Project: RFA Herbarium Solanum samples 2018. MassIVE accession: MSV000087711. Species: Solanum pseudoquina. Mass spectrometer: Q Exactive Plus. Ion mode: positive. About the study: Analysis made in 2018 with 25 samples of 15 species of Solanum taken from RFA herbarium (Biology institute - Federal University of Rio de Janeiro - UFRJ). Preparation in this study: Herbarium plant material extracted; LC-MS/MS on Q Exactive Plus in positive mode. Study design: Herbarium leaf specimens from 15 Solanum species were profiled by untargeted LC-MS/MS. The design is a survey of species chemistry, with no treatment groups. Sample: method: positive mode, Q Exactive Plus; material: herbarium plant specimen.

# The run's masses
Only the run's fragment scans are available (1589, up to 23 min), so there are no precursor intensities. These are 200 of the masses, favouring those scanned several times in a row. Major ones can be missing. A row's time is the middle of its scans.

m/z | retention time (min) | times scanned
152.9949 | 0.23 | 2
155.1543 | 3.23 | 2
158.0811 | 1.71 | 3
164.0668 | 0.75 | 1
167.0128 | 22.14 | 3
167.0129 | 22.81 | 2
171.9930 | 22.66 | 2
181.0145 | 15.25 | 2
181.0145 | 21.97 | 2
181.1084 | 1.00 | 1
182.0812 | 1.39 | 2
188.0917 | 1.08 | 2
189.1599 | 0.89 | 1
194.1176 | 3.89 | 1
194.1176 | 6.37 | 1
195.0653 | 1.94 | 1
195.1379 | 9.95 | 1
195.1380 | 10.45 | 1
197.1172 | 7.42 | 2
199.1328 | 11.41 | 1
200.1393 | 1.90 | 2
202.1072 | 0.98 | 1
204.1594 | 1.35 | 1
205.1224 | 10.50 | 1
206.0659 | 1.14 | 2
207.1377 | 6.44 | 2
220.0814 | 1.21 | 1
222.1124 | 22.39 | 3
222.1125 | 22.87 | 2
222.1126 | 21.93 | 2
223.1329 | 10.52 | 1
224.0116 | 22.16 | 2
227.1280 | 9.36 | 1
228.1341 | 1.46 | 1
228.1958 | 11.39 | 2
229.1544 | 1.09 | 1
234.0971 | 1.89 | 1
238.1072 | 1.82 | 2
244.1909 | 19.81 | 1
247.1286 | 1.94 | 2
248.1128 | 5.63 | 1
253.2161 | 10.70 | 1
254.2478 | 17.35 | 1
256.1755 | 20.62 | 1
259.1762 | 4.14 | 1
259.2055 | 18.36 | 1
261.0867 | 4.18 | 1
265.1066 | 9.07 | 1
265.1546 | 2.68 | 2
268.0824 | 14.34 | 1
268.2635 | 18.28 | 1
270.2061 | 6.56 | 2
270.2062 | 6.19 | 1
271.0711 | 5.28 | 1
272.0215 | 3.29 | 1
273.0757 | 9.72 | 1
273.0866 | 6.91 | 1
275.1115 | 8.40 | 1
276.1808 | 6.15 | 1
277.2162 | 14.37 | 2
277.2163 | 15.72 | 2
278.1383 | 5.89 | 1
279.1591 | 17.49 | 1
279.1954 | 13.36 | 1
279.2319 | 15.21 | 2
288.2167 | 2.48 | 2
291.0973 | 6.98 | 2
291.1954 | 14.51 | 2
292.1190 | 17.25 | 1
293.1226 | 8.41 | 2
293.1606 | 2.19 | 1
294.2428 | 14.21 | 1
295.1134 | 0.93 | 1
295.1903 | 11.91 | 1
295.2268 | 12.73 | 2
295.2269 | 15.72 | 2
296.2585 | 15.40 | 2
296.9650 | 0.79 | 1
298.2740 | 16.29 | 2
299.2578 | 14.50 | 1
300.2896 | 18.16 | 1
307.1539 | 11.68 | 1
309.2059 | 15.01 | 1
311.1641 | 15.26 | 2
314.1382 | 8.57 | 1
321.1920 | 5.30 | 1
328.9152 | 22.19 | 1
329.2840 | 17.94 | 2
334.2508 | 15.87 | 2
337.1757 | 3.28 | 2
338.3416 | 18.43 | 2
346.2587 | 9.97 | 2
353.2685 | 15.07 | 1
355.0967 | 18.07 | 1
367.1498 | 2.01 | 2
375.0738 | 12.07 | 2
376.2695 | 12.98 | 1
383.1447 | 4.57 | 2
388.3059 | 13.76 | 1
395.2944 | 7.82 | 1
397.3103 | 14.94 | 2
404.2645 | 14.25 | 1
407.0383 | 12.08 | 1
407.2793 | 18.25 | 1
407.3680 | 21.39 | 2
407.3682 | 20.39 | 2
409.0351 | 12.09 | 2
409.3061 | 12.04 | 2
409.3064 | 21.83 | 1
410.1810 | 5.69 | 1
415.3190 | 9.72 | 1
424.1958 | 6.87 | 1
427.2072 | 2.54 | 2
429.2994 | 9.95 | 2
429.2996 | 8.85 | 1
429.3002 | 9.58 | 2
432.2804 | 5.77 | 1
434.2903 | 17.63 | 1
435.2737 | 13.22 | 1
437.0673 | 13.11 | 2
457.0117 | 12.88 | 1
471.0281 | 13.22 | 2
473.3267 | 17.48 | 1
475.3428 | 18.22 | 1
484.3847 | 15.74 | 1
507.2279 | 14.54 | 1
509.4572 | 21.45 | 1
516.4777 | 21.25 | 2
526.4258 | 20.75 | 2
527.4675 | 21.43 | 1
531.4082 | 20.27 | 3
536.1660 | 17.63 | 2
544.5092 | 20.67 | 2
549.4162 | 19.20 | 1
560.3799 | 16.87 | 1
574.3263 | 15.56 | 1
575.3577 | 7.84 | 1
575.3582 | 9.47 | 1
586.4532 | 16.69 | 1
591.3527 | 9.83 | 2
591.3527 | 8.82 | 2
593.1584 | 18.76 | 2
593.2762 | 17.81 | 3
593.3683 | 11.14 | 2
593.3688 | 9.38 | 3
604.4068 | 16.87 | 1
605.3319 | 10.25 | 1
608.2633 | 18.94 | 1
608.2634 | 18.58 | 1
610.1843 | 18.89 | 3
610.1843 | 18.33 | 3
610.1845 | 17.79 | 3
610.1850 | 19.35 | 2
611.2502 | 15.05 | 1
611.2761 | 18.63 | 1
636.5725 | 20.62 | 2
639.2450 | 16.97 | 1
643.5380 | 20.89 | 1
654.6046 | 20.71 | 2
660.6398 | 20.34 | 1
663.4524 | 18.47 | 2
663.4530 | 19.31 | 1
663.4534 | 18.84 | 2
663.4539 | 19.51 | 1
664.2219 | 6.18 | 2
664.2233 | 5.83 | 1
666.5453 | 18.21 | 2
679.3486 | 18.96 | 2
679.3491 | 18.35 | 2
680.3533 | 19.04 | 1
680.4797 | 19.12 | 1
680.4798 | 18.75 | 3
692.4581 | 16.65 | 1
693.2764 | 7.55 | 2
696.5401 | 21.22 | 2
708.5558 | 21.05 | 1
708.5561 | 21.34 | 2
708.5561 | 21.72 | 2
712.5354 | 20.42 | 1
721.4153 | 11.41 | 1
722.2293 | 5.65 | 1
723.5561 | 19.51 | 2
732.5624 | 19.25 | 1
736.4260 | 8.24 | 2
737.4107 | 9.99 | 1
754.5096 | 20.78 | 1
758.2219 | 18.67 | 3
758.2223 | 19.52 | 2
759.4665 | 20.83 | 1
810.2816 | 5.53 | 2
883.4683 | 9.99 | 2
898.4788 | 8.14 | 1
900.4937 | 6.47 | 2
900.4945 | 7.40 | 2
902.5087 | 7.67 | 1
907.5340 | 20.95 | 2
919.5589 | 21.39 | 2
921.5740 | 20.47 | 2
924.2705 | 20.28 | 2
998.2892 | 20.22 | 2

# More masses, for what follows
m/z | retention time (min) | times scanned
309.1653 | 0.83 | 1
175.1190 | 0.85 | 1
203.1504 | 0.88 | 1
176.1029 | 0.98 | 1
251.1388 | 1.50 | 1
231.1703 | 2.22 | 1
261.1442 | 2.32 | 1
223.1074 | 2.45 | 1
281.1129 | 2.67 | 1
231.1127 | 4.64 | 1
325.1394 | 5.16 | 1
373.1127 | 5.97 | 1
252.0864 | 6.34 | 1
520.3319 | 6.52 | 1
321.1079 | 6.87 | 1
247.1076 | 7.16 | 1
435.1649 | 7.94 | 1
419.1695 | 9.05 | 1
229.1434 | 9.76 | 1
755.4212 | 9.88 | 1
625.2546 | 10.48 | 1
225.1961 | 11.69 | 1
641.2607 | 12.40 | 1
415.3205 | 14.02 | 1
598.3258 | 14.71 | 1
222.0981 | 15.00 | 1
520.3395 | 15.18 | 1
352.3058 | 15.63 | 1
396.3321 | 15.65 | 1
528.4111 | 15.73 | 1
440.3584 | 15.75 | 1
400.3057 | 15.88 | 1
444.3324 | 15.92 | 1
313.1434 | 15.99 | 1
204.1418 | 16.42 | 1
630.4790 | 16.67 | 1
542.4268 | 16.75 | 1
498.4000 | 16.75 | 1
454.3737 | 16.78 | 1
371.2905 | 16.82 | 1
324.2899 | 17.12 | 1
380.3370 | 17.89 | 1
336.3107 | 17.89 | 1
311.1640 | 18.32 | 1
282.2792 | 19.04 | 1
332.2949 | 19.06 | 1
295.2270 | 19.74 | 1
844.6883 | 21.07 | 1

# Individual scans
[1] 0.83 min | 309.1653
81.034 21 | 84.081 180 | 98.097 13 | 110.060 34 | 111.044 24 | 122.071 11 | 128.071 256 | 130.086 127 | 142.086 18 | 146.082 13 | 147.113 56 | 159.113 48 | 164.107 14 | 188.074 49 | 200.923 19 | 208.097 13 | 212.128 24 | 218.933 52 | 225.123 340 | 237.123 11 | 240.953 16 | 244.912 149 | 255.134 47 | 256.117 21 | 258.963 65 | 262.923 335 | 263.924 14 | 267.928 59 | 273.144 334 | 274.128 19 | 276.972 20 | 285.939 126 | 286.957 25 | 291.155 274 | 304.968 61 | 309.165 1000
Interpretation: [M+H]+ of C12H24N2O7; probably fructosyl-lysine, NC(CCCCNCC(=O)C(O)C(O)C(O)CO)C(=O)O or a near isomer.
Chance of each structure for C12H24N2O7 [M+H]+: fructosyl-lysine, NC(CCCCNCC(=O)C(O)C(O)C(O)CO)C(=O)O 0.46; NCCCCC(NCC(=O)C(O)C(O)C(O)CO)C(=O)O 0.05; NCCCCC(NCC1(O)OC(CO)C(O)C1O)C(=O)O 0.04; not listed 0.45
Annotated peaks: 309.165: C12H25N2O7+ precursor; 291.155: C12H23N2O6+ (H2O lost); 274.128: C12H20NO6+ (H2O + NH3 lost); 273.144: C12H21N2O5+ (2 H2O lost); 256.117: C12H18NO5+ (2 H2O + NH3 lost); 255.134: C12H19N2O4+ (3 H2O lost); 225.123: C11H17N2O3+; 212.128: C11H18NO3+; 164.107: C10H14NO+; 159.113: C7H15N2O2+ (C5H10O5 lost); 147.113: C6H15N2O2+ (C6H10O5 lost); 142.086: C7H12NO2+ (C5H13NO5 lost); 130.086: C6H12NO2+ (C6H13NO5 lost); 128.071: C6H10NO2+ (C6H15NO5 lost); 111.044: C6H7O2+; 110.060: C6H8NO+; 84.081: C5H10N+; 81.034: C5H5O+

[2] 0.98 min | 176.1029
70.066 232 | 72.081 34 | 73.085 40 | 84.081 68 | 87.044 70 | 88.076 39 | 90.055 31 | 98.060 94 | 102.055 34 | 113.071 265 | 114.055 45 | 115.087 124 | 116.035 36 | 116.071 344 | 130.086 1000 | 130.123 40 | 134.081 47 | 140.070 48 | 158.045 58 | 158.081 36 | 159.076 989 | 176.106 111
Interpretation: Likely Citrulline, NC(=O)NCCCC(N)C(=O)O (C6H13N3O3, [M+H]+).
Chance of each structure for C6H13N3O3 [M+H]+: Citrulline, NC(=O)NCCCC(N)C(=O)O 0.81; not listed 0.19
Annotated peaks: 159.076: C6H11N2O3+ (NH3 lost); 134.081: C5H12NO3+ (CH2N2 lost); 116.071: C5H10NO2+ (CH4N2O lost); 115.087: C5H11N2O+ (CH3NO2 lost); 114.055: C5H8NO2+ (CH6N2O lost); 113.071: C5H9N2O+ (CH5NO2 lost); 98.060: C5H8NO+ (CH6N2O2 lost); 87.044: C4H7O2+ (C2H7N3O lost); 84.081: C5H10N+ (CH4N2O3 lost); 70.066: C4H8N+ (C2H6N2O3 lost)

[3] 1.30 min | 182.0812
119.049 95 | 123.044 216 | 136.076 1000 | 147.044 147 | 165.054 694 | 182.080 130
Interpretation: Putatively Tyrosine (C9H11NO3, [M+H]+): NC(Cc1ccc(O)cc1)C(=O)O.
Annotated peaks: 182.080: C9H12NO3+ precursor; 165.054: C9H9O3+ (NH3 lost); 147.044: C9H7O2+ (H2O + NH3 lost); 136.076: C8H10NO+ (CH2O2 lost); 123.044: C7H7O2+ (C2H5NO lost); 119.049: C8H7O+ (CH5NO2 lost)

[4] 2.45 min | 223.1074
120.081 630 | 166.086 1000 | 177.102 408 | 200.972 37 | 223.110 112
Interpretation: [M+H]+, C11H14N2O3, NCC(=O)NC(Cc1ccccc1)C(=O)O, Glycyl-L-phenylalanine [level 2]. Compound class: Organic acids and derivatives > Carboxylic acids and derivatives.
Annotated peaks: 223.110: C11H15N2O3+ precursor; 177.102: C10H13N2O+ (CH2O2 lost); 166.086: C9H12NO2+ (C2H3NO lost); 120.081: C8H10N+ phenylalanine immonium

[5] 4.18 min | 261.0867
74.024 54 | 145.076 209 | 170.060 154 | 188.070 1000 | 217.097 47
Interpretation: Likely O=C(O)C1Cc2c([nH]c3ccccc23)C(C(=O)O)N1 (C13H12N2O4, [M+H]+).
Chance of each structure for C13H12N2O4 [M+H]+: O=C(O)C1Cc2c([nH]c3ccccc23)C(C(=O)O)N1 0.72; not listed 0.28
Annotated peaks: 217.097: C12H13N2O2+ (CO2 lost); 188.070: C11H10NO2+ (C2H3NO2 lost); 170.060: C11H8NO+ (C2H5NO3 lost); 145.076: C9H9N2+ (C4H4O4 lost); 74.024: C2H4NO2+ (C11H9NO2 lost)

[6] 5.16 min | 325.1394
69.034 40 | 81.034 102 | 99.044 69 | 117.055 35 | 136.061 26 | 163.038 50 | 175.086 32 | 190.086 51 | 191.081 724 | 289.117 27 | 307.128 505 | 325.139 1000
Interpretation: Likely Quinoxalinedione + 2Methyl +, Cc1cc2[nH]c(=O)c(=O)n(CC(O)C(O)C(O)CO)c2cc1C (C15H20N2O6, [M+H]+). Class: Diazanaphthalenes.
Chance of each structure for C15H20N2O6 [M+H]+: Quinoxalinedione + 2Methyl +, Cc1cc2[nH]c(=O)c(=O)n(CC(O)C(O)C(O)CO)c2cc1C 0.84; not listed 0.16
Annotated peaks: 325.139: C15H21N2O6+ precursor; 307.128: C15H19N2O5+ (H2O lost); 191.081: C10H11N2O2+ (C5H10O4 lost); 190.086: C11H12NO2+ (C4H9NO4 lost); 175.086: C10H11N2O+ (C5H10O5 lost); 163.038: C9H7O3+ (C6H14N2O3 lost); 117.055: C5H9O3+; 99.044: C5H7O2+; 81.034: C5H5O+; 69.034: C4H5O+

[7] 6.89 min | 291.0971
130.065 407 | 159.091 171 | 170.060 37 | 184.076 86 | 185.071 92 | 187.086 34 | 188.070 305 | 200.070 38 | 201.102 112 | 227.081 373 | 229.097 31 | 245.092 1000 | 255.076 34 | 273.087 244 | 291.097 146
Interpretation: [M+H]+ of C14H14N2O5. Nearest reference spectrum Malonyltryptophan, O=C(O)CC(=O)NC(Cc1c[nH]c2ccccc12)C(=O)O; the fit is partial, so an isomer is as likely. Class: Organic acids and derivatives > Carboxylic acids and derivatives.
Annotated peaks: 291.097: C14H15N2O5+ precursor; 273.087: C14H13N2O4+ (H2O lost); 255.076: C14H11N2O3+ (2 H2O lost); 245.092: C13H13N2O3+ (CH2O2 lost); 229.097: C13H13N2O2+ (CH2O3 lost); 227.081: C13H11N2O2+ (CH2O2 + H2O lost); 201.102: C12H13N2O+ (C2H2O4 lost); 188.070: C11H10NO2+ (C3H5NO3 lost); 159.091: C10H11N2+ (C4H4O5 lost); 130.065: C9H8N+ (C5H7NO5 lost)

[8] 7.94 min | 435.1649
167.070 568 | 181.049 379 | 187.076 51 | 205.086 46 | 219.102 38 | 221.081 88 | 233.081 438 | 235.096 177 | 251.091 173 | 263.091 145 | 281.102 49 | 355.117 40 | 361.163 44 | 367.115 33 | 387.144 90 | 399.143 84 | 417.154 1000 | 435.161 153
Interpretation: Tentatively Ciwujiatone, COc1cc(C(=O)C2COC(c3cc(OC)c(O)c(OC)c3)C2CO)cc(OC)c1O or a related isomer (C22H26O9, [M+H]+). Class: Furanoid lignans.
Chance of each structure for C22H26O9 [M+H]+: Ciwujiatone, COc1cc(C(=O)C2COC(c3cc(OC)c(O)c(OC)c3)C2CO)cc(OC)c1O 0.38; COc1cc(C2OCC3C2COC3(O)c2cc(OC)c(O)c(OC)c2)cc(OC)c1O (in silico) 0.03; not listed 0.59
Annotated peaks: 435.161: C22H27O9+ precursor; 417.154: C22H25O8+ (H2O lost); 399.143: C22H23O7+ (2 H2O lost); 387.144: C21H23O7+ (CH4O2 lost); 281.102: C14H17O6+ (C8H10O3 lost); 263.091: C14H15O5+ (C8H12O4 lost); 251.091: C13H15O5+ (C9H12O4 lost); 235.096: C13H15O4+; 233.081: C13H13O4+; 221.081: C12H13O4+; 205.086: C12H13O3+; 187.076: C12H11O2+; 181.049: C9H9O4+; 167.070: C9H11O3+

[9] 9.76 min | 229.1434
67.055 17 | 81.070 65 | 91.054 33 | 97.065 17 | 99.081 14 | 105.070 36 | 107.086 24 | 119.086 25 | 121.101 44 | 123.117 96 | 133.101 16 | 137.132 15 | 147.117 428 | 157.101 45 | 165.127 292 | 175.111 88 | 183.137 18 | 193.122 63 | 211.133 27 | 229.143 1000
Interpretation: C12H20O4, [M+H]+: FA 12:2;O2 or an isomer (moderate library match).
Annotated peaks: 229.143: C12H21O4+ precursor; 193.122: C12H17O2+ (2 H2O lost); 183.137: C11H19O2+ (CH2O2 lost); 175.111: C12H15O+ (3 H2O lost); 165.127: C11H17O+ (CH2O2 + H2O lost); 157.101: C12H13+; 147.117: C11H15+; 137.132: C10H17+ (C2H4O4 lost); 133.101: C10H13+; 123.117: C9H15+ (C3H6O4 lost); 121.101: C9H13+ (C3H8O4 lost); 119.086: C9H11+; 107.086: C8H11+ (C4H10O4 lost); 105.070: C8H9+; 99.081: C6H11O+ (C6H10O3 lost); 97.065: C6H9O+ (C6H12O3 lost); 91.054: C7H7+; 81.070: C6H9+ (C6H12O4 lost); 67.055: C5H7+ (C7H14O4 lost)

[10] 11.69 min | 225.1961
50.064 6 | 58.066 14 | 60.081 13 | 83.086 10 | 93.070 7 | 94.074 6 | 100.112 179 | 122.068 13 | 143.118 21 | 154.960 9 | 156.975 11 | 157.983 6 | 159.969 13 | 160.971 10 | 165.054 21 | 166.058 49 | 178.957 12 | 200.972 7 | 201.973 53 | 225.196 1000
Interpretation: [M+H]+ of C13H24N2O; best candidate, uncertain: Dicyclohexylurea, O=C(NC1CCCCC1)NC1CCCCC1.
Chance of each structure for C13H24N2O [M+H]+: Dicyclohexylurea, O=C(NC1CCCCC1)NC1CCCCC1 0.57; not listed 0.43
Annotated peaks: 225.196: C13H25N2O+ precursor; 143.118: C7H15N2O+ (C6H10 lost); 100.112: C6H14N+ (C7H11NO lost); 83.086: C6H11+ (C7H14N2O lost); 60.081: C3H10N+ (C10H15NO lost); 58.066: C3H8N+ (C10H17NO lost)

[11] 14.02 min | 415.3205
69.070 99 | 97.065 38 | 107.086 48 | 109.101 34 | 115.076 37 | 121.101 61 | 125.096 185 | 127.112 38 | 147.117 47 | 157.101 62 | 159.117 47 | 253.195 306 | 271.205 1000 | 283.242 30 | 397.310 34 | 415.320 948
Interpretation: C27H42O3, seen as [M+H]+. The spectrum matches diosgenin, O1C2CC3C4CC=C5CC(O)CCC5(C)C4CCC3(C)C2C(C)C12CCC(C)CO2 (MSI level 2). (Lipids and lipid-like molecules > Prenol lipids).
Annotated peaks: 415.320: C27H43O3+ precursor; 283.242: C21H31+ (C6H12O3 lost); 271.205: C19H27O+ (C8H16O2 lost); 253.195: C19H25+ (C8H18O3 lost); 159.117: C12H15+; 157.101: C12H13+; 147.117: C11H15+; 125.096: C8H13O+; 121.101: C9H13+; 115.076: C6H11O2+; 109.101: C8H13+; 107.086: C8H11+

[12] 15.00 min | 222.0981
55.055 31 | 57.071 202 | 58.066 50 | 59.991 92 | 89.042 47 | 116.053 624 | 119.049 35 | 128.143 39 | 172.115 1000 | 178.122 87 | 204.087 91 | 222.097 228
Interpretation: [M+H]+ of C9H19NOS2; best candidate, uncertain: hydroxy N,N-dibutylcarbamodithioate, CCCCN(CCCC)C(=S)SO. Class: Organonitrogen compounds.
Chance of each structure for C9H19NOS2 [M+H]+: hydroxy N,N-dibutylcarbamodithioate, CCCCN(CCCC)C(=S)SO 0.59; not listed 0.41
Annotated peaks: 222.097: C9H20NOS2+ precursor; 204.087: C9H18NS2+ (H2O lost); 172.115: C9H18NS+ (H2OS lost); 116.053: C5H10NS+ (C4H10OS lost); 89.042: C4H9S+ (C5H11NOS lost); 59.991: CH2NS+ (C8H18OS lost); 58.066: C3H8N+ (C6H12OS2 lost); 57.071: C4H9+ (C5H11NOS2 lost)

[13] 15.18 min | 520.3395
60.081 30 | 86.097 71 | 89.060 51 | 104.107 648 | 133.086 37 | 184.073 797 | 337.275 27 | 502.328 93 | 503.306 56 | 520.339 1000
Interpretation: Lipid: LPC 18:2 (C26H50NO7P, [M+H]+).
Annotated peaks: 520.339: C26H51NO7P+ precursor; 184.073: C5H15NO4P+; 104.107: C5H14NO+; 86.097: C5H12N+

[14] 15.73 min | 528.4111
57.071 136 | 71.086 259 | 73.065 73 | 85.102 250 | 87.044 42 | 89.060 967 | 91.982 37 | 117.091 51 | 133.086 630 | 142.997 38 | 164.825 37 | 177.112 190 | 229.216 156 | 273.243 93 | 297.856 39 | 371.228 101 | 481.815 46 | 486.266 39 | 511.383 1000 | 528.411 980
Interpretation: Tentatively CCCCCCCCCCOCCOCCOCCOCCOCCOCCOCCOCCO or a related isomer (C26H54O9, [M+NH4]+). Class: Organooxygen compounds.
Annotated peaks: 528.411: C26H58NO9+ precursor; 511.383: C26H55O9+ (NH3 lost); 371.228: C16H35O9+ (C10H23N lost); 273.243: C16H33O3+; 229.216: C14H29O2+; 177.112: C8H17O4+; 133.086: C6H13O3+; 117.091: C6H13O2+; 89.060: C4H9O2+; 87.044: C4H7O2+; 85.102: C6H13+; 73.065: C4H9O+; 71.086: C5H11+; 57.071: C4H9+

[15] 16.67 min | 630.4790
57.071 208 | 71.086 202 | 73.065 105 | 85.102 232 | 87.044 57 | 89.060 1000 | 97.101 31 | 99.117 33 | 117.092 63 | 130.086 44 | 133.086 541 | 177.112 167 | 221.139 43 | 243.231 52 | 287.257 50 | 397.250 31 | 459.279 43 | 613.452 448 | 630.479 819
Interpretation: Tentatively CCCCCCCCCCCOCCOCCOCCOCCOCCOCCOCCOCCOCCOCCO or a related isomer (C31H64O11, [M+NH4]+).
Annotated peaks: 630.479: C31H68NO11+ precursor; 613.452: C31H65O11+ (NH3 lost); 459.279: C20H43O11+ (C11H25N lost); 221.139: C10H21O5+; 177.112: C8H17O4+; 133.086: C6H13O3+; 117.092: C6H13O2+; 89.060: C4H9O2+; 87.044: C4H7O2+; 85.102: C6H13+; 73.065: C4H9O+; 71.086: C5H11+; 57.071: C4H9+

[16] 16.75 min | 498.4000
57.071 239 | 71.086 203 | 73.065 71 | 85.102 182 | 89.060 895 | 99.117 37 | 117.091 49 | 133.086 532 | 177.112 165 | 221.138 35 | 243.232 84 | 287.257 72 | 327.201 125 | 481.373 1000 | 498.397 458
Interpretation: Tentatively CCCCCCCCCCCOCCOCCOCCOCCOCCOCCOCCO or a related isomer (C25H52O8, [M+NH4]+). Class: Organooxygen compounds.
Annotated peaks: 498.397: C25H56NO8+ precursor; 481.373: C25H53O8+ (NH3 lost); 327.201: C14H31O8+ (C11H25N lost); 243.232: C15H31O2+; 177.112: C8H17O4+; 133.086: C6H13O3+; 117.091: C6H13O2+; 89.060: C4H9O2+; 85.102: C6H13+; 73.065: C4H9O+; 71.086: C5H11+; 57.071: C4H9+

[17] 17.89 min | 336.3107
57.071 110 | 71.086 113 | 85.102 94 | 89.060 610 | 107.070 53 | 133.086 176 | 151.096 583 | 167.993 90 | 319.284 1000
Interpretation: [M+NH4]+ of C18H38O4; probably Triethylene Glycol Monododecyl Ether, CCCCCCCCCCCCOCCOCCOCCO or a near isomer. Class: Organooxygen compounds.
Annotated peaks: 319.284: C18H39O4+ (NH3 lost); 151.096: C6H15O4+ (C12H27N lost); 107.070: C4H11O3+; 85.102: C6H13+; 71.086: C5H11+; 57.071: C4H9+

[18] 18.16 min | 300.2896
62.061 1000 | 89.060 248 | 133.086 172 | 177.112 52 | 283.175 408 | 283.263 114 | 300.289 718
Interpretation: Fragments are those of a N-acylethanolamine. Mass fits NAE 16:0, C18H37NO2, as [M+H]+.
Annotated peaks: 300.289: C18H38NO2+ precursor; 283.263: C18H35O2+ (NH3 lost); 62.061: C2H8NO+

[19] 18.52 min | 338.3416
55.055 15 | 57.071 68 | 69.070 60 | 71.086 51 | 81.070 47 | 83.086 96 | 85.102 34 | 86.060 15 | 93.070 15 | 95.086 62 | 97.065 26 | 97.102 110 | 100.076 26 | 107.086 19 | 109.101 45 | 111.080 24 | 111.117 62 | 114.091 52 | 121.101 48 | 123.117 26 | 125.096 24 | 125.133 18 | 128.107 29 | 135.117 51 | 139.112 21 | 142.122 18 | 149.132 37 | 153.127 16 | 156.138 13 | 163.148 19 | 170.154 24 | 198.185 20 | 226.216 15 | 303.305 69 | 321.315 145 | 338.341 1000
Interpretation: C22H43NO, seen as [M+H]+: FA 22:1 amide. Belongs to fatty acid amide.
Annotated peaks: 338.341: C22H44NO+ precursor; 321.315: C22H41O+ (NH3 lost); 303.305: C22H39+ (H2O + NH3 lost); 226.216: C14H28NO+ (C8H16 lost); 198.185: C12H24NO+ (C10H20 lost); 170.154: C10H20NO+ (C12H24 lost); 163.148: C12H19+; 156.138: C9H18NO+ (C13H26 lost); 149.132: C11H17+; 142.122: C8H16NO+ (C14H28 lost); 139.112: C9H15O+ (C13H29N lost); 135.117: C10H15+; 128.107: C7H14NO+; 125.133: C9H17+; 125.096: C8H13O+; 123.117: C9H15+; 121.101: C9H13+; 114.091: C6H12NO+; 111.117: C8H15+; 111.080: C7H11O+; 109.101: C8H13+; 107.086: C8H11+; 100.076: C5H10NO+; 97.102: C7H13+; 97.065: C6H9O+; 95.086: C7H11+; 93.070: C7H9+; 86.060: C4H8NO+; 85.102: C6H13+; 83.086: C6H11+; 81.070: C6H9+; 71.086: C5H11+; 69.070: C5H9+; 57.071: C4H9+; 55.055: C4H7+

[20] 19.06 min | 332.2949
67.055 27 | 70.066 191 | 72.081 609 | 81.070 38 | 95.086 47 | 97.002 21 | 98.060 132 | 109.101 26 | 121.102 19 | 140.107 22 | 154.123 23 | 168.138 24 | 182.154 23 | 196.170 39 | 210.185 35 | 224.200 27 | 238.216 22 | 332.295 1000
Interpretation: Tentatively the lipid FA 18:3 amide of pyrrolidine (C22H37NO, [M+H]+).
Annotated peaks: 332.295: C22H38NO+ precursor; 224.200: C14H26NO+ (C8H12 lost); 210.185: C13H24NO+ (C9H14 lost); 196.170: C12H22NO+ (C10H16 lost); 109.101: C8H13+; 98.060: C5H8NO+; 95.086: C7H11+; 81.070: C6H9+; 72.081: C4H10N+; 70.066: C4H8N+; 67.055: C5H7+

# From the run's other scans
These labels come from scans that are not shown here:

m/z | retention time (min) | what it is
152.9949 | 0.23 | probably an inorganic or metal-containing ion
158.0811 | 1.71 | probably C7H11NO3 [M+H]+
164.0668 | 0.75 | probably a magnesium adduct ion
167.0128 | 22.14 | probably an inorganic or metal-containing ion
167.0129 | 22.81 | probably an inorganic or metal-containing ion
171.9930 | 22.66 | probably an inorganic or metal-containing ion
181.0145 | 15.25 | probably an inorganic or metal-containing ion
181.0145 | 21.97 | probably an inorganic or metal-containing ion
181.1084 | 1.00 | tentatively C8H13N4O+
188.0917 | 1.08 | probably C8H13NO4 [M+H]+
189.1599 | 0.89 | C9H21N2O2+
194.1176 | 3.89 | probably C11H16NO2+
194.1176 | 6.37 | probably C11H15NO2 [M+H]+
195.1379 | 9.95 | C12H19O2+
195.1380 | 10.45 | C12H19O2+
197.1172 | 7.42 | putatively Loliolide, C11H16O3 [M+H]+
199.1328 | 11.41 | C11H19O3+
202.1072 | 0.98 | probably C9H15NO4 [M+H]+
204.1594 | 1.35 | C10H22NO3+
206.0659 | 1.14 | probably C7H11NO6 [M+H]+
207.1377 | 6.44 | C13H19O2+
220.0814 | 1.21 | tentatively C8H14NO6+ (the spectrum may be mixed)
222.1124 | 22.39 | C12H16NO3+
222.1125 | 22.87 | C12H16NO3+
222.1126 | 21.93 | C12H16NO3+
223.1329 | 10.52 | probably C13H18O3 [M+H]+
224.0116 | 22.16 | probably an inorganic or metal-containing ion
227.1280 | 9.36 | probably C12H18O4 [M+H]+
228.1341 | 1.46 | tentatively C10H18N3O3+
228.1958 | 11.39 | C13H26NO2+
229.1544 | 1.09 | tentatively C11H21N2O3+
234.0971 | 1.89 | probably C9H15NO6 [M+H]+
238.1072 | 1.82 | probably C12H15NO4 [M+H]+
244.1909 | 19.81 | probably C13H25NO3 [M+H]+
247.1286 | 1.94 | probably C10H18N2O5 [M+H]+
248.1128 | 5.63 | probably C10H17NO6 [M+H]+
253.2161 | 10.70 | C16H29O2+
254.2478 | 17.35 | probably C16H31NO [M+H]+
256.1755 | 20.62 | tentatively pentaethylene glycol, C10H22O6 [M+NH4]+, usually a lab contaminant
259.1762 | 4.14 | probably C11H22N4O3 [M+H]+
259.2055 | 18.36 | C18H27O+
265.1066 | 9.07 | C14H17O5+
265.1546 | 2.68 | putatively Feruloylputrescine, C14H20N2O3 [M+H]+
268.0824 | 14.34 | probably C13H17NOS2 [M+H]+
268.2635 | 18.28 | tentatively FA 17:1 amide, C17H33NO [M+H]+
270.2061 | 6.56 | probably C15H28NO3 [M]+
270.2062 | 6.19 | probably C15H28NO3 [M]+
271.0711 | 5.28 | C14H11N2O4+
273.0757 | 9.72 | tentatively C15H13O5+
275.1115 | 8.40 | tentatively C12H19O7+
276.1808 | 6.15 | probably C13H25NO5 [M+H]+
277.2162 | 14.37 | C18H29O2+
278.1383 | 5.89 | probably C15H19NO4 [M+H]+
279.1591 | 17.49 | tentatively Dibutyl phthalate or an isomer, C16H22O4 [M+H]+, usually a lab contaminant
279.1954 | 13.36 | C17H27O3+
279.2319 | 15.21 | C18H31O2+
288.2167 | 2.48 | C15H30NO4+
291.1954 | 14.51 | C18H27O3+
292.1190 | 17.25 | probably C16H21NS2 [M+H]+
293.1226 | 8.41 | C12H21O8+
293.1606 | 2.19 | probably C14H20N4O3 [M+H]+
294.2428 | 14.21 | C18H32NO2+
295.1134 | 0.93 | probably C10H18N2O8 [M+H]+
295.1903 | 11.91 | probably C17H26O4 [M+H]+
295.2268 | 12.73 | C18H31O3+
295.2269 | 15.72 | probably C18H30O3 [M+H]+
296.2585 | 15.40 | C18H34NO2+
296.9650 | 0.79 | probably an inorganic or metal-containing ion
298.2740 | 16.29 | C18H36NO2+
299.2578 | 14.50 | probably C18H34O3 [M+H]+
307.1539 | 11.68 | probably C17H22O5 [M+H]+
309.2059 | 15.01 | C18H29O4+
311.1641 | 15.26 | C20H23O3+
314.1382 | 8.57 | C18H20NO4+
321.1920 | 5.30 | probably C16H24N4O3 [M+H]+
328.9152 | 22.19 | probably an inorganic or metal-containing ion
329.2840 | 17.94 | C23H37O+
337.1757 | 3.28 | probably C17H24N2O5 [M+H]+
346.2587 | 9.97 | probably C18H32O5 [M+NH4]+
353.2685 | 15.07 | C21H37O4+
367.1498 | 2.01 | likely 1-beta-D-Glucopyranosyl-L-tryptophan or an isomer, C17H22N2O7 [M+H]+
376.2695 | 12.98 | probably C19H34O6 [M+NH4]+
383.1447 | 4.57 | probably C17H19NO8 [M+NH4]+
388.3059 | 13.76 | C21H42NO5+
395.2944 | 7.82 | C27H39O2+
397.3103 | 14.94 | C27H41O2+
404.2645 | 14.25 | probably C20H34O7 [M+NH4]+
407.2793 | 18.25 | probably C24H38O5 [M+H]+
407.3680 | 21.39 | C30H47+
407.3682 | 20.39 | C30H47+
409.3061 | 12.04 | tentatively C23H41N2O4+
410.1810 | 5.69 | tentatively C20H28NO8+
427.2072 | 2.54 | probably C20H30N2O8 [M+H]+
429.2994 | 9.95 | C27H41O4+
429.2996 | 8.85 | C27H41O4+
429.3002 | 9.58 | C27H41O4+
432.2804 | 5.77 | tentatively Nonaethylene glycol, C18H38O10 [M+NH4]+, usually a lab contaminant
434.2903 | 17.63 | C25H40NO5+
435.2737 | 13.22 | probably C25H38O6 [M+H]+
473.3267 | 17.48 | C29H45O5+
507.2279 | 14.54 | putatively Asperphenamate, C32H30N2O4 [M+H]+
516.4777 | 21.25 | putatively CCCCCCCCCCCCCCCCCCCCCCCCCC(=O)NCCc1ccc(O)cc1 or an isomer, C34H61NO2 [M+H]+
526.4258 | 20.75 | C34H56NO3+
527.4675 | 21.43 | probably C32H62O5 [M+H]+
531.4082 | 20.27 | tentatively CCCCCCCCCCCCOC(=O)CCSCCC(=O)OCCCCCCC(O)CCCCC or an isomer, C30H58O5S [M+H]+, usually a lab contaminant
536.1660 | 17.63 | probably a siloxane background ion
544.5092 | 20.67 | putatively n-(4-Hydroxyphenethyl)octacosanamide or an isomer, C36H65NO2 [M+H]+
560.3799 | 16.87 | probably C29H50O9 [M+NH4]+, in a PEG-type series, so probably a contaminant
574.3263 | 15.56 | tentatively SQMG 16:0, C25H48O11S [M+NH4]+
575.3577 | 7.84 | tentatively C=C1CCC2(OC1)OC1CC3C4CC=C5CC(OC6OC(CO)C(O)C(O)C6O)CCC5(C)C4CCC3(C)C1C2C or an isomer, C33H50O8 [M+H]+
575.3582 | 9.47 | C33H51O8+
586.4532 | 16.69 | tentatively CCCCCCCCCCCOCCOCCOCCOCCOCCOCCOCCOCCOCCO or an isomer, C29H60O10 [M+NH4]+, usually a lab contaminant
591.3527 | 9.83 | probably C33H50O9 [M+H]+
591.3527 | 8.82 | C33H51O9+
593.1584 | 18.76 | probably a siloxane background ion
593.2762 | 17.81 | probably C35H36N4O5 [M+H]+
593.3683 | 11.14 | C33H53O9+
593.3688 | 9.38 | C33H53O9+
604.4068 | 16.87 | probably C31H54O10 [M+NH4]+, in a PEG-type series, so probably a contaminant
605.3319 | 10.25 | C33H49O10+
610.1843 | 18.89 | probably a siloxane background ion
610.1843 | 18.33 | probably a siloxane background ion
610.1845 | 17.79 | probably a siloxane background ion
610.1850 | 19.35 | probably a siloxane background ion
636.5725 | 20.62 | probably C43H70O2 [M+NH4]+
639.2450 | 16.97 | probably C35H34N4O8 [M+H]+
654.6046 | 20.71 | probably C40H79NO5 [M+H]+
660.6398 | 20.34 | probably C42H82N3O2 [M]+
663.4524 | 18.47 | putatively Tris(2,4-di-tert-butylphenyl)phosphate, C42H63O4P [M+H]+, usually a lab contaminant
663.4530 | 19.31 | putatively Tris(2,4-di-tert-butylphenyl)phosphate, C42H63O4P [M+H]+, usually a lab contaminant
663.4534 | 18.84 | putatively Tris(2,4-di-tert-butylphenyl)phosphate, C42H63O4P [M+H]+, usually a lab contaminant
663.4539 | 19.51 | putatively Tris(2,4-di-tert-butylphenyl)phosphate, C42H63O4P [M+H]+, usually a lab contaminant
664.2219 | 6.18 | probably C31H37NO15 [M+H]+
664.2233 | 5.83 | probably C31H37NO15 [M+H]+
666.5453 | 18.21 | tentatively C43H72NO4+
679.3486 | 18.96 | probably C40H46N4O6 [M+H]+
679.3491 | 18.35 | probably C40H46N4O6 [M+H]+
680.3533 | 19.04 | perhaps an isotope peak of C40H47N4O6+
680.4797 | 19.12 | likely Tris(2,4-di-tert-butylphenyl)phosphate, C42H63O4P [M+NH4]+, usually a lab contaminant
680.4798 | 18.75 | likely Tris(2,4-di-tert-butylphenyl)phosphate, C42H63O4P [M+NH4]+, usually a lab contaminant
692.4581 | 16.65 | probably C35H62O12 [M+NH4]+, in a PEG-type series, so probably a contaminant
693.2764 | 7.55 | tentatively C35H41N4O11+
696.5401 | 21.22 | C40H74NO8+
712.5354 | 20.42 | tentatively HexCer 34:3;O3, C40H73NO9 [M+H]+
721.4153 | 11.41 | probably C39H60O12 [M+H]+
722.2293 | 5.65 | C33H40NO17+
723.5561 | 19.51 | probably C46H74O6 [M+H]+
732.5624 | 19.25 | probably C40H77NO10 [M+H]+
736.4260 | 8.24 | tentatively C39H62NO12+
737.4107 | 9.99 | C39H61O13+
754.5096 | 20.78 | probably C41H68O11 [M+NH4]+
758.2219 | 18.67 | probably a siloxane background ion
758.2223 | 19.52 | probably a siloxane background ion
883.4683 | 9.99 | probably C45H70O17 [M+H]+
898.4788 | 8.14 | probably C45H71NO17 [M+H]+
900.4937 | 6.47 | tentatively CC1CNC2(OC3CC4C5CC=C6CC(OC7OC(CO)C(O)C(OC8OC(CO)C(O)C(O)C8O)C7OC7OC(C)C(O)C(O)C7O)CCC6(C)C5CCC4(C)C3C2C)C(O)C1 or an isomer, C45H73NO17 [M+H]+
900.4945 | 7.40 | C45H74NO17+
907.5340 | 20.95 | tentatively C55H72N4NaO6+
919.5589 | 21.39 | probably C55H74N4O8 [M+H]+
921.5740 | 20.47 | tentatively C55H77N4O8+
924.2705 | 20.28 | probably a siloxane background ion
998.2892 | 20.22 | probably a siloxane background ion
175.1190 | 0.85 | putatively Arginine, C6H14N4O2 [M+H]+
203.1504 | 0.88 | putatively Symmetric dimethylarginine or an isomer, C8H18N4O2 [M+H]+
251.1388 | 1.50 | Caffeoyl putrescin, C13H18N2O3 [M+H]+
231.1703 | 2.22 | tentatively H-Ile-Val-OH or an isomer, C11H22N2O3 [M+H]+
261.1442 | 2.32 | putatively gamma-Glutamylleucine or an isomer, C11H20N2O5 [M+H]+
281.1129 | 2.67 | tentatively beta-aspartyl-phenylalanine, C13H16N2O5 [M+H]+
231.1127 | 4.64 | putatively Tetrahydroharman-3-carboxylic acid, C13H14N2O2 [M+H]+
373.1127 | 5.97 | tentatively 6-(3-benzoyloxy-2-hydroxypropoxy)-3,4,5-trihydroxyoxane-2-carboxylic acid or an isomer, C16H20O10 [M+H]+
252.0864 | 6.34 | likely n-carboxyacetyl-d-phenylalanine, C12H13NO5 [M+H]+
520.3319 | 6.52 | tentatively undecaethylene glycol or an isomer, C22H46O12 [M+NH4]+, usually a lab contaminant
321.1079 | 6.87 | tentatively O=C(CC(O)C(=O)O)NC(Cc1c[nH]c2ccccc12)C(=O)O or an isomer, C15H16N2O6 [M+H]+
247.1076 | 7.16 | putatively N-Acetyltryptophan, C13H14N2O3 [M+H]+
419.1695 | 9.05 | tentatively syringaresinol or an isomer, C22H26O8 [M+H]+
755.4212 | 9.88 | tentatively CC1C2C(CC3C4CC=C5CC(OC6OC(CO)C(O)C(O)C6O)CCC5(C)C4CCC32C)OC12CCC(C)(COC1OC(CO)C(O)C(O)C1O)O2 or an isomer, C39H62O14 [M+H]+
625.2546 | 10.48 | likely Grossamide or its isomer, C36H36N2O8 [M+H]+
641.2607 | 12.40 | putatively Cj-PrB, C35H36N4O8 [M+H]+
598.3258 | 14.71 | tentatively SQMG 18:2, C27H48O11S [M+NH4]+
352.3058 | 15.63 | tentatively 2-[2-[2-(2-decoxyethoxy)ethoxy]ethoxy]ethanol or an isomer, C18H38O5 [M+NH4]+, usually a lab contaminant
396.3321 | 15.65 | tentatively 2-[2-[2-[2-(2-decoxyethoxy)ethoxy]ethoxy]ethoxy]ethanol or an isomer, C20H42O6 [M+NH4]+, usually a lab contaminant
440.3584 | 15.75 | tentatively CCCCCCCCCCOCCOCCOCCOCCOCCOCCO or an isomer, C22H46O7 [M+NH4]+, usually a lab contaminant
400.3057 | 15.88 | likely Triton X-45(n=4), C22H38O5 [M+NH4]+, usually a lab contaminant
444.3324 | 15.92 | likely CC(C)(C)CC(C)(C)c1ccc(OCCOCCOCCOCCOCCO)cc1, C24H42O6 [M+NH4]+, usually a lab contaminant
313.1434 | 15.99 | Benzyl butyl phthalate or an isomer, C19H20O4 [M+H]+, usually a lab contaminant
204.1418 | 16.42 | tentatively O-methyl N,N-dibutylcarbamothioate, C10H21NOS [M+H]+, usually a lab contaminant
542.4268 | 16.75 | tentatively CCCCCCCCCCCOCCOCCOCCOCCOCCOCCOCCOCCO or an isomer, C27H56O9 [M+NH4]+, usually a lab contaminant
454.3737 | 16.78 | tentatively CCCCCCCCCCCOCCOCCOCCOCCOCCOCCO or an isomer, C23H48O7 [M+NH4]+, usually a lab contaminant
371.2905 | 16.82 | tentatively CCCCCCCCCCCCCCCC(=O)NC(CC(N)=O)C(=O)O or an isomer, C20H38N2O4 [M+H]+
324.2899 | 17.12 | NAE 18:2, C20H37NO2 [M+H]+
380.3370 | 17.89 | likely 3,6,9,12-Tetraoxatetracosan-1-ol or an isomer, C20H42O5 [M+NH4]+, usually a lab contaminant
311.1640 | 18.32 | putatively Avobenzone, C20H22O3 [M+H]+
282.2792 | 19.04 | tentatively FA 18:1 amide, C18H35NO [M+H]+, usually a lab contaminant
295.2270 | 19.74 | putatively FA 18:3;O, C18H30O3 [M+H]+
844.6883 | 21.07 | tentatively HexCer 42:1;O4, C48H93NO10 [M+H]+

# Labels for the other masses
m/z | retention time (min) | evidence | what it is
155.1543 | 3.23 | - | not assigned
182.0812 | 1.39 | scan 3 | putatively Tyrosine, C9H11NO3 [M+H]+
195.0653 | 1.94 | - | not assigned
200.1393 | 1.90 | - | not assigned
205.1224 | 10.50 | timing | probably [M+H-H2O]+ of the molecule that gives 223.1329 (C13H18O3)
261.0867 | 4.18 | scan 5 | likely O=C(O)C1Cc2c([nH]c3ccccc23)C(C(=O)O)N1, C13H12N2O4 [M+H]+
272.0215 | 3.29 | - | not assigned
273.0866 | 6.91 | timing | probably [M+H-H2O]+ of the molecule that gives 291.0973 (tentatively Malonyltryptophan or an isomer)
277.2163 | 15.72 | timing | probably [M+H-H2O]+ of the molecule that gives 295.2269 (C18H30O3)
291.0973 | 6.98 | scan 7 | tentatively Malonyltryptophan or an isomer, C14H14N2O5 [M+H]+
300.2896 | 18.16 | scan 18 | NAE 16:0, C18H37NO2 [M+H]+
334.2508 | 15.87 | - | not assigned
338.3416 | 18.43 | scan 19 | putatively FA 22:1 amide, C22H43NO [M+H]+, usually a lab contaminant
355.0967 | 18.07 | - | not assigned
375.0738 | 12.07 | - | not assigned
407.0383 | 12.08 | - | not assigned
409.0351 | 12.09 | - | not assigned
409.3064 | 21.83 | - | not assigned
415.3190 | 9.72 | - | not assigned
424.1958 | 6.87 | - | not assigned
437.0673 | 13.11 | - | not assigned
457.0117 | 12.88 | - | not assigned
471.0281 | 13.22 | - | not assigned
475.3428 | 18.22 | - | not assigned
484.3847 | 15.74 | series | likely a PEG-type polymer or detergent, in a series 44.026 Da apart in neutral mass
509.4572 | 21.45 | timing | probably [M+H-H2O]+ of the molecule that gives 527.4675 (C32H62O5)
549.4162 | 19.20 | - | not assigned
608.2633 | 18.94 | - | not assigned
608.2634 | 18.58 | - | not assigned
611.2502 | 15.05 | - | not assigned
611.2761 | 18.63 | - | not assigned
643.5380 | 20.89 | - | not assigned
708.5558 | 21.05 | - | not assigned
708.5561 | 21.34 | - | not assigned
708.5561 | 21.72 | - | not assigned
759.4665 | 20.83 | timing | probably [M+Na]+ of the molecule that gives 754.5096 (C41H68O11)
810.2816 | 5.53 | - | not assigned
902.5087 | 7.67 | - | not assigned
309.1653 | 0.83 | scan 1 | likely fructosyl-lysine or an isomer, C12H24N2O7 [M+H]+
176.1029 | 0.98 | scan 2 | likely Citrulline, C6H13N3O3 [M+H]+
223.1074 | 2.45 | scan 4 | putatively Glycyl-L-phenylalanine, C11H14N2O3 [M+H]+
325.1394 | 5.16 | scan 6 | likely Quinoxalinedione + 2Methyl +, C15H20N2O6 [M+H]+
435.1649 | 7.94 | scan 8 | tentatively Ciwujiatone or an isomer, C22H26O9 [M+H]+
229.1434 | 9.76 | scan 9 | tentatively FA 12:2;O2 or an isomer, C12H20O4 [M+H]+
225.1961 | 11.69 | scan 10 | tentatively Dicyclohexylurea, C13H24N2O [M+H]+, usually a lab contaminant
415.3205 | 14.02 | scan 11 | putatively diosgenin, C27H42O3 [M+H]+
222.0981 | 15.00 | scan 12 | tentatively hydroxy N,N-dibutylcarbamodithioate, C9H19NOS2 [M+H]+, usually a lab contaminant
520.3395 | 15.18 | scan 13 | LPC 18:2, C26H50NO7P [M+H]+
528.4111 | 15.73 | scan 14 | tentatively CCCCCCCCCCOCCOCCOCCOCCOCCOCCOCCOCCO or an isomer, C26H54O9 [M+NH4]+, usually a lab contaminant
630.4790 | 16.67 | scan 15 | tentatively CCCCCCCCCCCOCCOCCOCCOCCOCCOCCOCCOCCOCCOCCO or an isomer, C31H64O11 [M+NH4]+, usually a lab contaminant
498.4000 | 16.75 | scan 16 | tentatively CCCCCCCCCCCOCCOCCOCCOCCOCCOCCOCCO or an isomer, C25H52O8 [M+NH4]+, usually a lab contaminant
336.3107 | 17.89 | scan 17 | likely Triethylene Glycol Monododecyl Ether or an isomer, C18H38O4 [M+NH4]+, usually a lab contaminant
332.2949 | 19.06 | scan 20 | tentatively FA 18:3 amide of pyrrolidine, C22H37NO [M+H]+

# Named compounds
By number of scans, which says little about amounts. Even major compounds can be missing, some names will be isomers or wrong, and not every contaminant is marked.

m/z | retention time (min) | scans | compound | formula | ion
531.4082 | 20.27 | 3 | tentatively CCCCCCCCCCCCOC(=O)CCSCCC(=O)OCCCCCCC(O)CCCCC or an isomer, usually a lab contaminant | C30H58O5S | [M+H]+
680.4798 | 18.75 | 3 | likely Tris(2,4-di-tert-butylphenyl)phosphate, usually a lab contaminant | C42H63O4P | [M+NH4]+
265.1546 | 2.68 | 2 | putatively Feruloylputrescine | C14H20N2O3 | [M+H]+
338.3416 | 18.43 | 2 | putatively FA 22:1 amide, usually a lab contaminant | C22H43NO | [M+H]+
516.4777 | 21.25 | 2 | putatively CCCCCCCCCCCCCCCCCCCCCCCCCC(=O)NCCc1ccc(O)cc1 or an isomer | C34H61NO2 | [M+H]+
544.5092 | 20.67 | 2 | putatively n-(4-Hydroxyphenethyl)octacosanamide or an isomer | C36H65NO2 | [M+H]+
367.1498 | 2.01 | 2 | likely 1-beta-D-Glucopyranosyl-L-tryptophan or an isomer | C17H22N2O7 | [M+H]+
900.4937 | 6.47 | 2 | tentatively CC1CNC2(OC3CC4C5CC=C6CC(OC7OC(CO)C(O)C(OC8OC(CO)C(O)C(O)C8O)C7OC7OC(C)C(O)C(O)C7O)CCC6(C)C5CCC4(C)C3C2C)C(O)C1 or an isomer | C45H73NO17 | [M+H]+
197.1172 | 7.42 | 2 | putatively Loliolide | C11H16O3 | [M+H]+
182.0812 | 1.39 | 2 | putatively Tyrosine | C9H11NO3 | [M+H]+
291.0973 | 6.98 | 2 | tentatively Malonyltryptophan or an isomer | C14H14N2O5 | [M+H]+
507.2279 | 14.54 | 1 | putatively Asperphenamate | C32H30N2O4 | [M+H]+
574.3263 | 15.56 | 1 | tentatively SQMG 16:0 | C25H48O11S | [M+NH4]+
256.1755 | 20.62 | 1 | tentatively pentaethylene glycol, usually a lab contaminant | C10H22O6 | [M+NH4]+
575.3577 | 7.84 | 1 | tentatively C=C1CCC2(OC1)OC1CC3C4CC=C5CC(OC6OC(CO)C(O)C(O)C6O)CCC5(C)C4CCC3(C)C1C2C or an isomer | C33H50O8 | [M+H]+
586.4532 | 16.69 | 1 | tentatively CCCCCCCCCCCOCCOCCOCCOCCOCCOCCOCCOCCOCCO or an isomer, usually a lab contaminant | C29H60O10 | [M+NH4]+
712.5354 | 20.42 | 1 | tentatively HexCer 34:3;O3 | C40H73NO9 | [M+H]+
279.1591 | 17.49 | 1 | tentatively Dibutyl phthalate or an isomer, usually a lab contaminant | C16H22O4 | [M+H]+
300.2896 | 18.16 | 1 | NAE 16:0 | C18H37NO2 | [M+H]+
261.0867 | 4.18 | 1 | likely O=C(O)C1Cc2c([nH]c3ccccc23)C(C(=O)O)N1 | C13H12N2O4 | [M+H]+
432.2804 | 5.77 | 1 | tentatively Nonaethylene glycol, usually a lab contaminant | C18H38O10 | [M+NH4]+
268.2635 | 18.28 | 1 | tentatively FA 17:1 amide | C17H33NO | [M+H]+
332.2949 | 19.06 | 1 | tentatively FA 18:3 amide of pyrrolidine | C22H37NO | [M+H]+
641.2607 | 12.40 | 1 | putatively Cj-PrB | C35H36N4O8 | [M+H]+
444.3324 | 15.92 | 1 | likely CC(C)(C)CC(C)(C)c1ccc(OCCOCCOCCOCCOCCO)cc1, usually a lab contaminant | C24H42O6 | [M+NH4]+
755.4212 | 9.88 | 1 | tentatively CC1C2C(CC3C4CC=C5CC(OC6OC(CO)C(O)C(O)C6O)CCC5(C)C4CCC32C)OC12CCC(C)(COC1OC(CO)C(O)C(O)C1O)O2 or an isomer | C39H62O14 | [M+H]+
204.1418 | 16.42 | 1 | tentatively O-methyl N,N-dibutylcarbamothioate, usually a lab contaminant | C10H21NOS | [M+H]+
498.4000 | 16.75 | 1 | tentatively CCCCCCCCCCCOCCOCCOCCOCCOCCOCCOCCO or an isomer, usually a lab contaminant | C25H52O8 | [M+NH4]+
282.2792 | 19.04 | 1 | tentatively FA 18:1 amide, usually a lab contaminant | C18H35NO | [M+H]+
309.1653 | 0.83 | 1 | likely fructosyl-lysine or an isomer | C12H24N2O7 | [M+H]+
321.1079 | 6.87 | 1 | tentatively O=C(CC(O)C(=O)O)NC(Cc1c[nH]c2ccccc12)C(=O)O or an isomer | C15H16N2O6 | [M+H]+
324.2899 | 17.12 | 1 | NAE 18:2 | C20H37NO2 | [M+H]+
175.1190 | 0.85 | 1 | putatively Arginine | C6H14N4O2 | [M+H]+
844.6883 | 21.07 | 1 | tentatively HexCer 42:1;O4 | C48H93NO10 | [M+H]+
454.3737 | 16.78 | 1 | tentatively CCCCCCCCCCCOCCOCCOCCOCCOCCOCCO or an isomer, usually a lab contaminant | C23H48O7 | [M+NH4]+
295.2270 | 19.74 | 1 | putatively FA 18:3;O | C18H30O3 | [M+H]+
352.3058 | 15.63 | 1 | tentatively 2-[2-[2-(2-decoxyethoxy)ethoxy]ethoxy]ethanol or an isomer, usually a lab contaminant | C18H38O5 | [M+NH4]+
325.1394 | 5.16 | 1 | likely Quinoxalinedione + 2Methyl + | C15H20N2O6 | [M+H]+
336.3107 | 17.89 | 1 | likely Triethylene Glycol Monododecyl Ether or an isomer, usually a lab contaminant | C18H38O4 | [M+NH4]+
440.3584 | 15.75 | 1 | tentatively CCCCCCCCCCOCCOCCOCCOCCOCCOCCO or an isomer, usually a lab contaminant | C22H46O7 | [M+NH4]+
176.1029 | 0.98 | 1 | likely Citrulline | C6H13N3O3 | [M+H]+
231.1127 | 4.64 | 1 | putatively Tetrahydroharman-3-carboxylic acid | C13H14N2O2 | [M+H]+
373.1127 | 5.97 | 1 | tentatively 6-(3-benzoyloxy-2-hydroxypropoxy)-3,4,5-trihydroxyoxane-2-carboxylic acid or an isomer | C16H20O10 | [M+H]+
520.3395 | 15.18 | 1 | LPC 18:2 | C26H50NO7P | [M+H]+
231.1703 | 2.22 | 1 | tentatively H-Ile-Val-OH or an isomer | C11H22N2O3 | [M+H]+
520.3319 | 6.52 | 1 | tentatively undecaethylene glycol or an isomer, usually a lab contaminant | C22H46O12 | [M+NH4]+
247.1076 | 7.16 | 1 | putatively N-Acetyltryptophan | C13H14N2O3 | [M+H]+
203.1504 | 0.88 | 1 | putatively Symmetric dimethylarginine or an isomer | C8H18N4O2 | [M+H]+
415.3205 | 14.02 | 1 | putatively diosgenin | C27H42O3 | [M+H]+
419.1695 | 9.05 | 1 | tentatively syringaresinol or an isomer | C22H26O8 | [M+H]+
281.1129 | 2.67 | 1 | tentatively beta-aspartyl-phenylalanine | C13H16N2O5 | [M+H]+
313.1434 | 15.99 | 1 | Benzyl butyl phthalate or an isomer, usually a lab contaminant | C19H20O4 | [M+H]+
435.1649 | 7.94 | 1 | tentatively Ciwujiatone or an isomer | C22H26O9 | [M+H]+
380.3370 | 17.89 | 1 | likely 3,6,9,12-Tetraoxatetracosan-1-ol or an isomer, usually a lab contaminant | C20H42O5 | [M+NH4]+
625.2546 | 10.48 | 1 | likely Grossamide or its isomer | C36H36N2O8 | [M+H]+
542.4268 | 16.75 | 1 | tentatively CCCCCCCCCCCOCCOCCOCCOCCOCCOCCOCCOCCO or an isomer, usually a lab contaminant | C27H56O9 | [M+NH4]+
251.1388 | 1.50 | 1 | Caffeoyl putrescin | C13H18N2O3 | [M+H]+
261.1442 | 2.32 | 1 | putatively gamma-Glutamylleucine or an isomer | C11H20N2O5 | [M+H]+
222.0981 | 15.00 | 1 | tentatively hydroxy N,N-dibutylcarbamodithioate, usually a lab contaminant | C9H19NOS2 | [M+H]+
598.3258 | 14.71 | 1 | tentatively SQMG 18:2 | C27H48O11S | [M+NH4]+
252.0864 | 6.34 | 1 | likely n-carboxyacetyl-d-phenylalanine | C12H13NO5 | [M+H]+
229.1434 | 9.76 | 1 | tentatively FA 12:2;O2 or an isomer | C12H20O4 | [M+H]+
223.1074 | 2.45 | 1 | putatively Glycyl-L-phenylalanine | C11H14N2O3 | [M+H]+
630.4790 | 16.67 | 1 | tentatively CCCCCCCCCCCOCCOCCOCCOCCOCCOCCOCCOCCOCCOCCO or an isomer, usually a lab contaminant | C31H64O11 | [M+NH4]+
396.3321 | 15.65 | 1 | tentatively 2-[2-[2-[2-(2-decoxyethoxy)ethoxy]ethoxy]ethoxy]ethanol or an isomer, usually a lab contaminant | C20H42O6 | [M+NH4]+
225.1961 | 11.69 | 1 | tentatively Dicyclohexylurea, usually a lab contaminant | C13H24N2O | [M+H]+
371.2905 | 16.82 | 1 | tentatively CCCCCCCCCCCCCCCC(=O)NC(CC(N)=O)C(=O)O or an isomer | C20H38N2O4 | [M+H]+
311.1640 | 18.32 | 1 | putatively Avobenzone | C20H22O3 | [M+H]+
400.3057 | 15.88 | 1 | likely Triton X-45(n=4), usually a lab contaminant | C22H38O5 | [M+NH4]+
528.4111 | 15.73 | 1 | tentatively CCCCCCCCCCOCCOCCOCCOCCOCCOCCOCCOCCO or an isomer, usually a lab contaminant | C26H54O9 | [M+NH4]+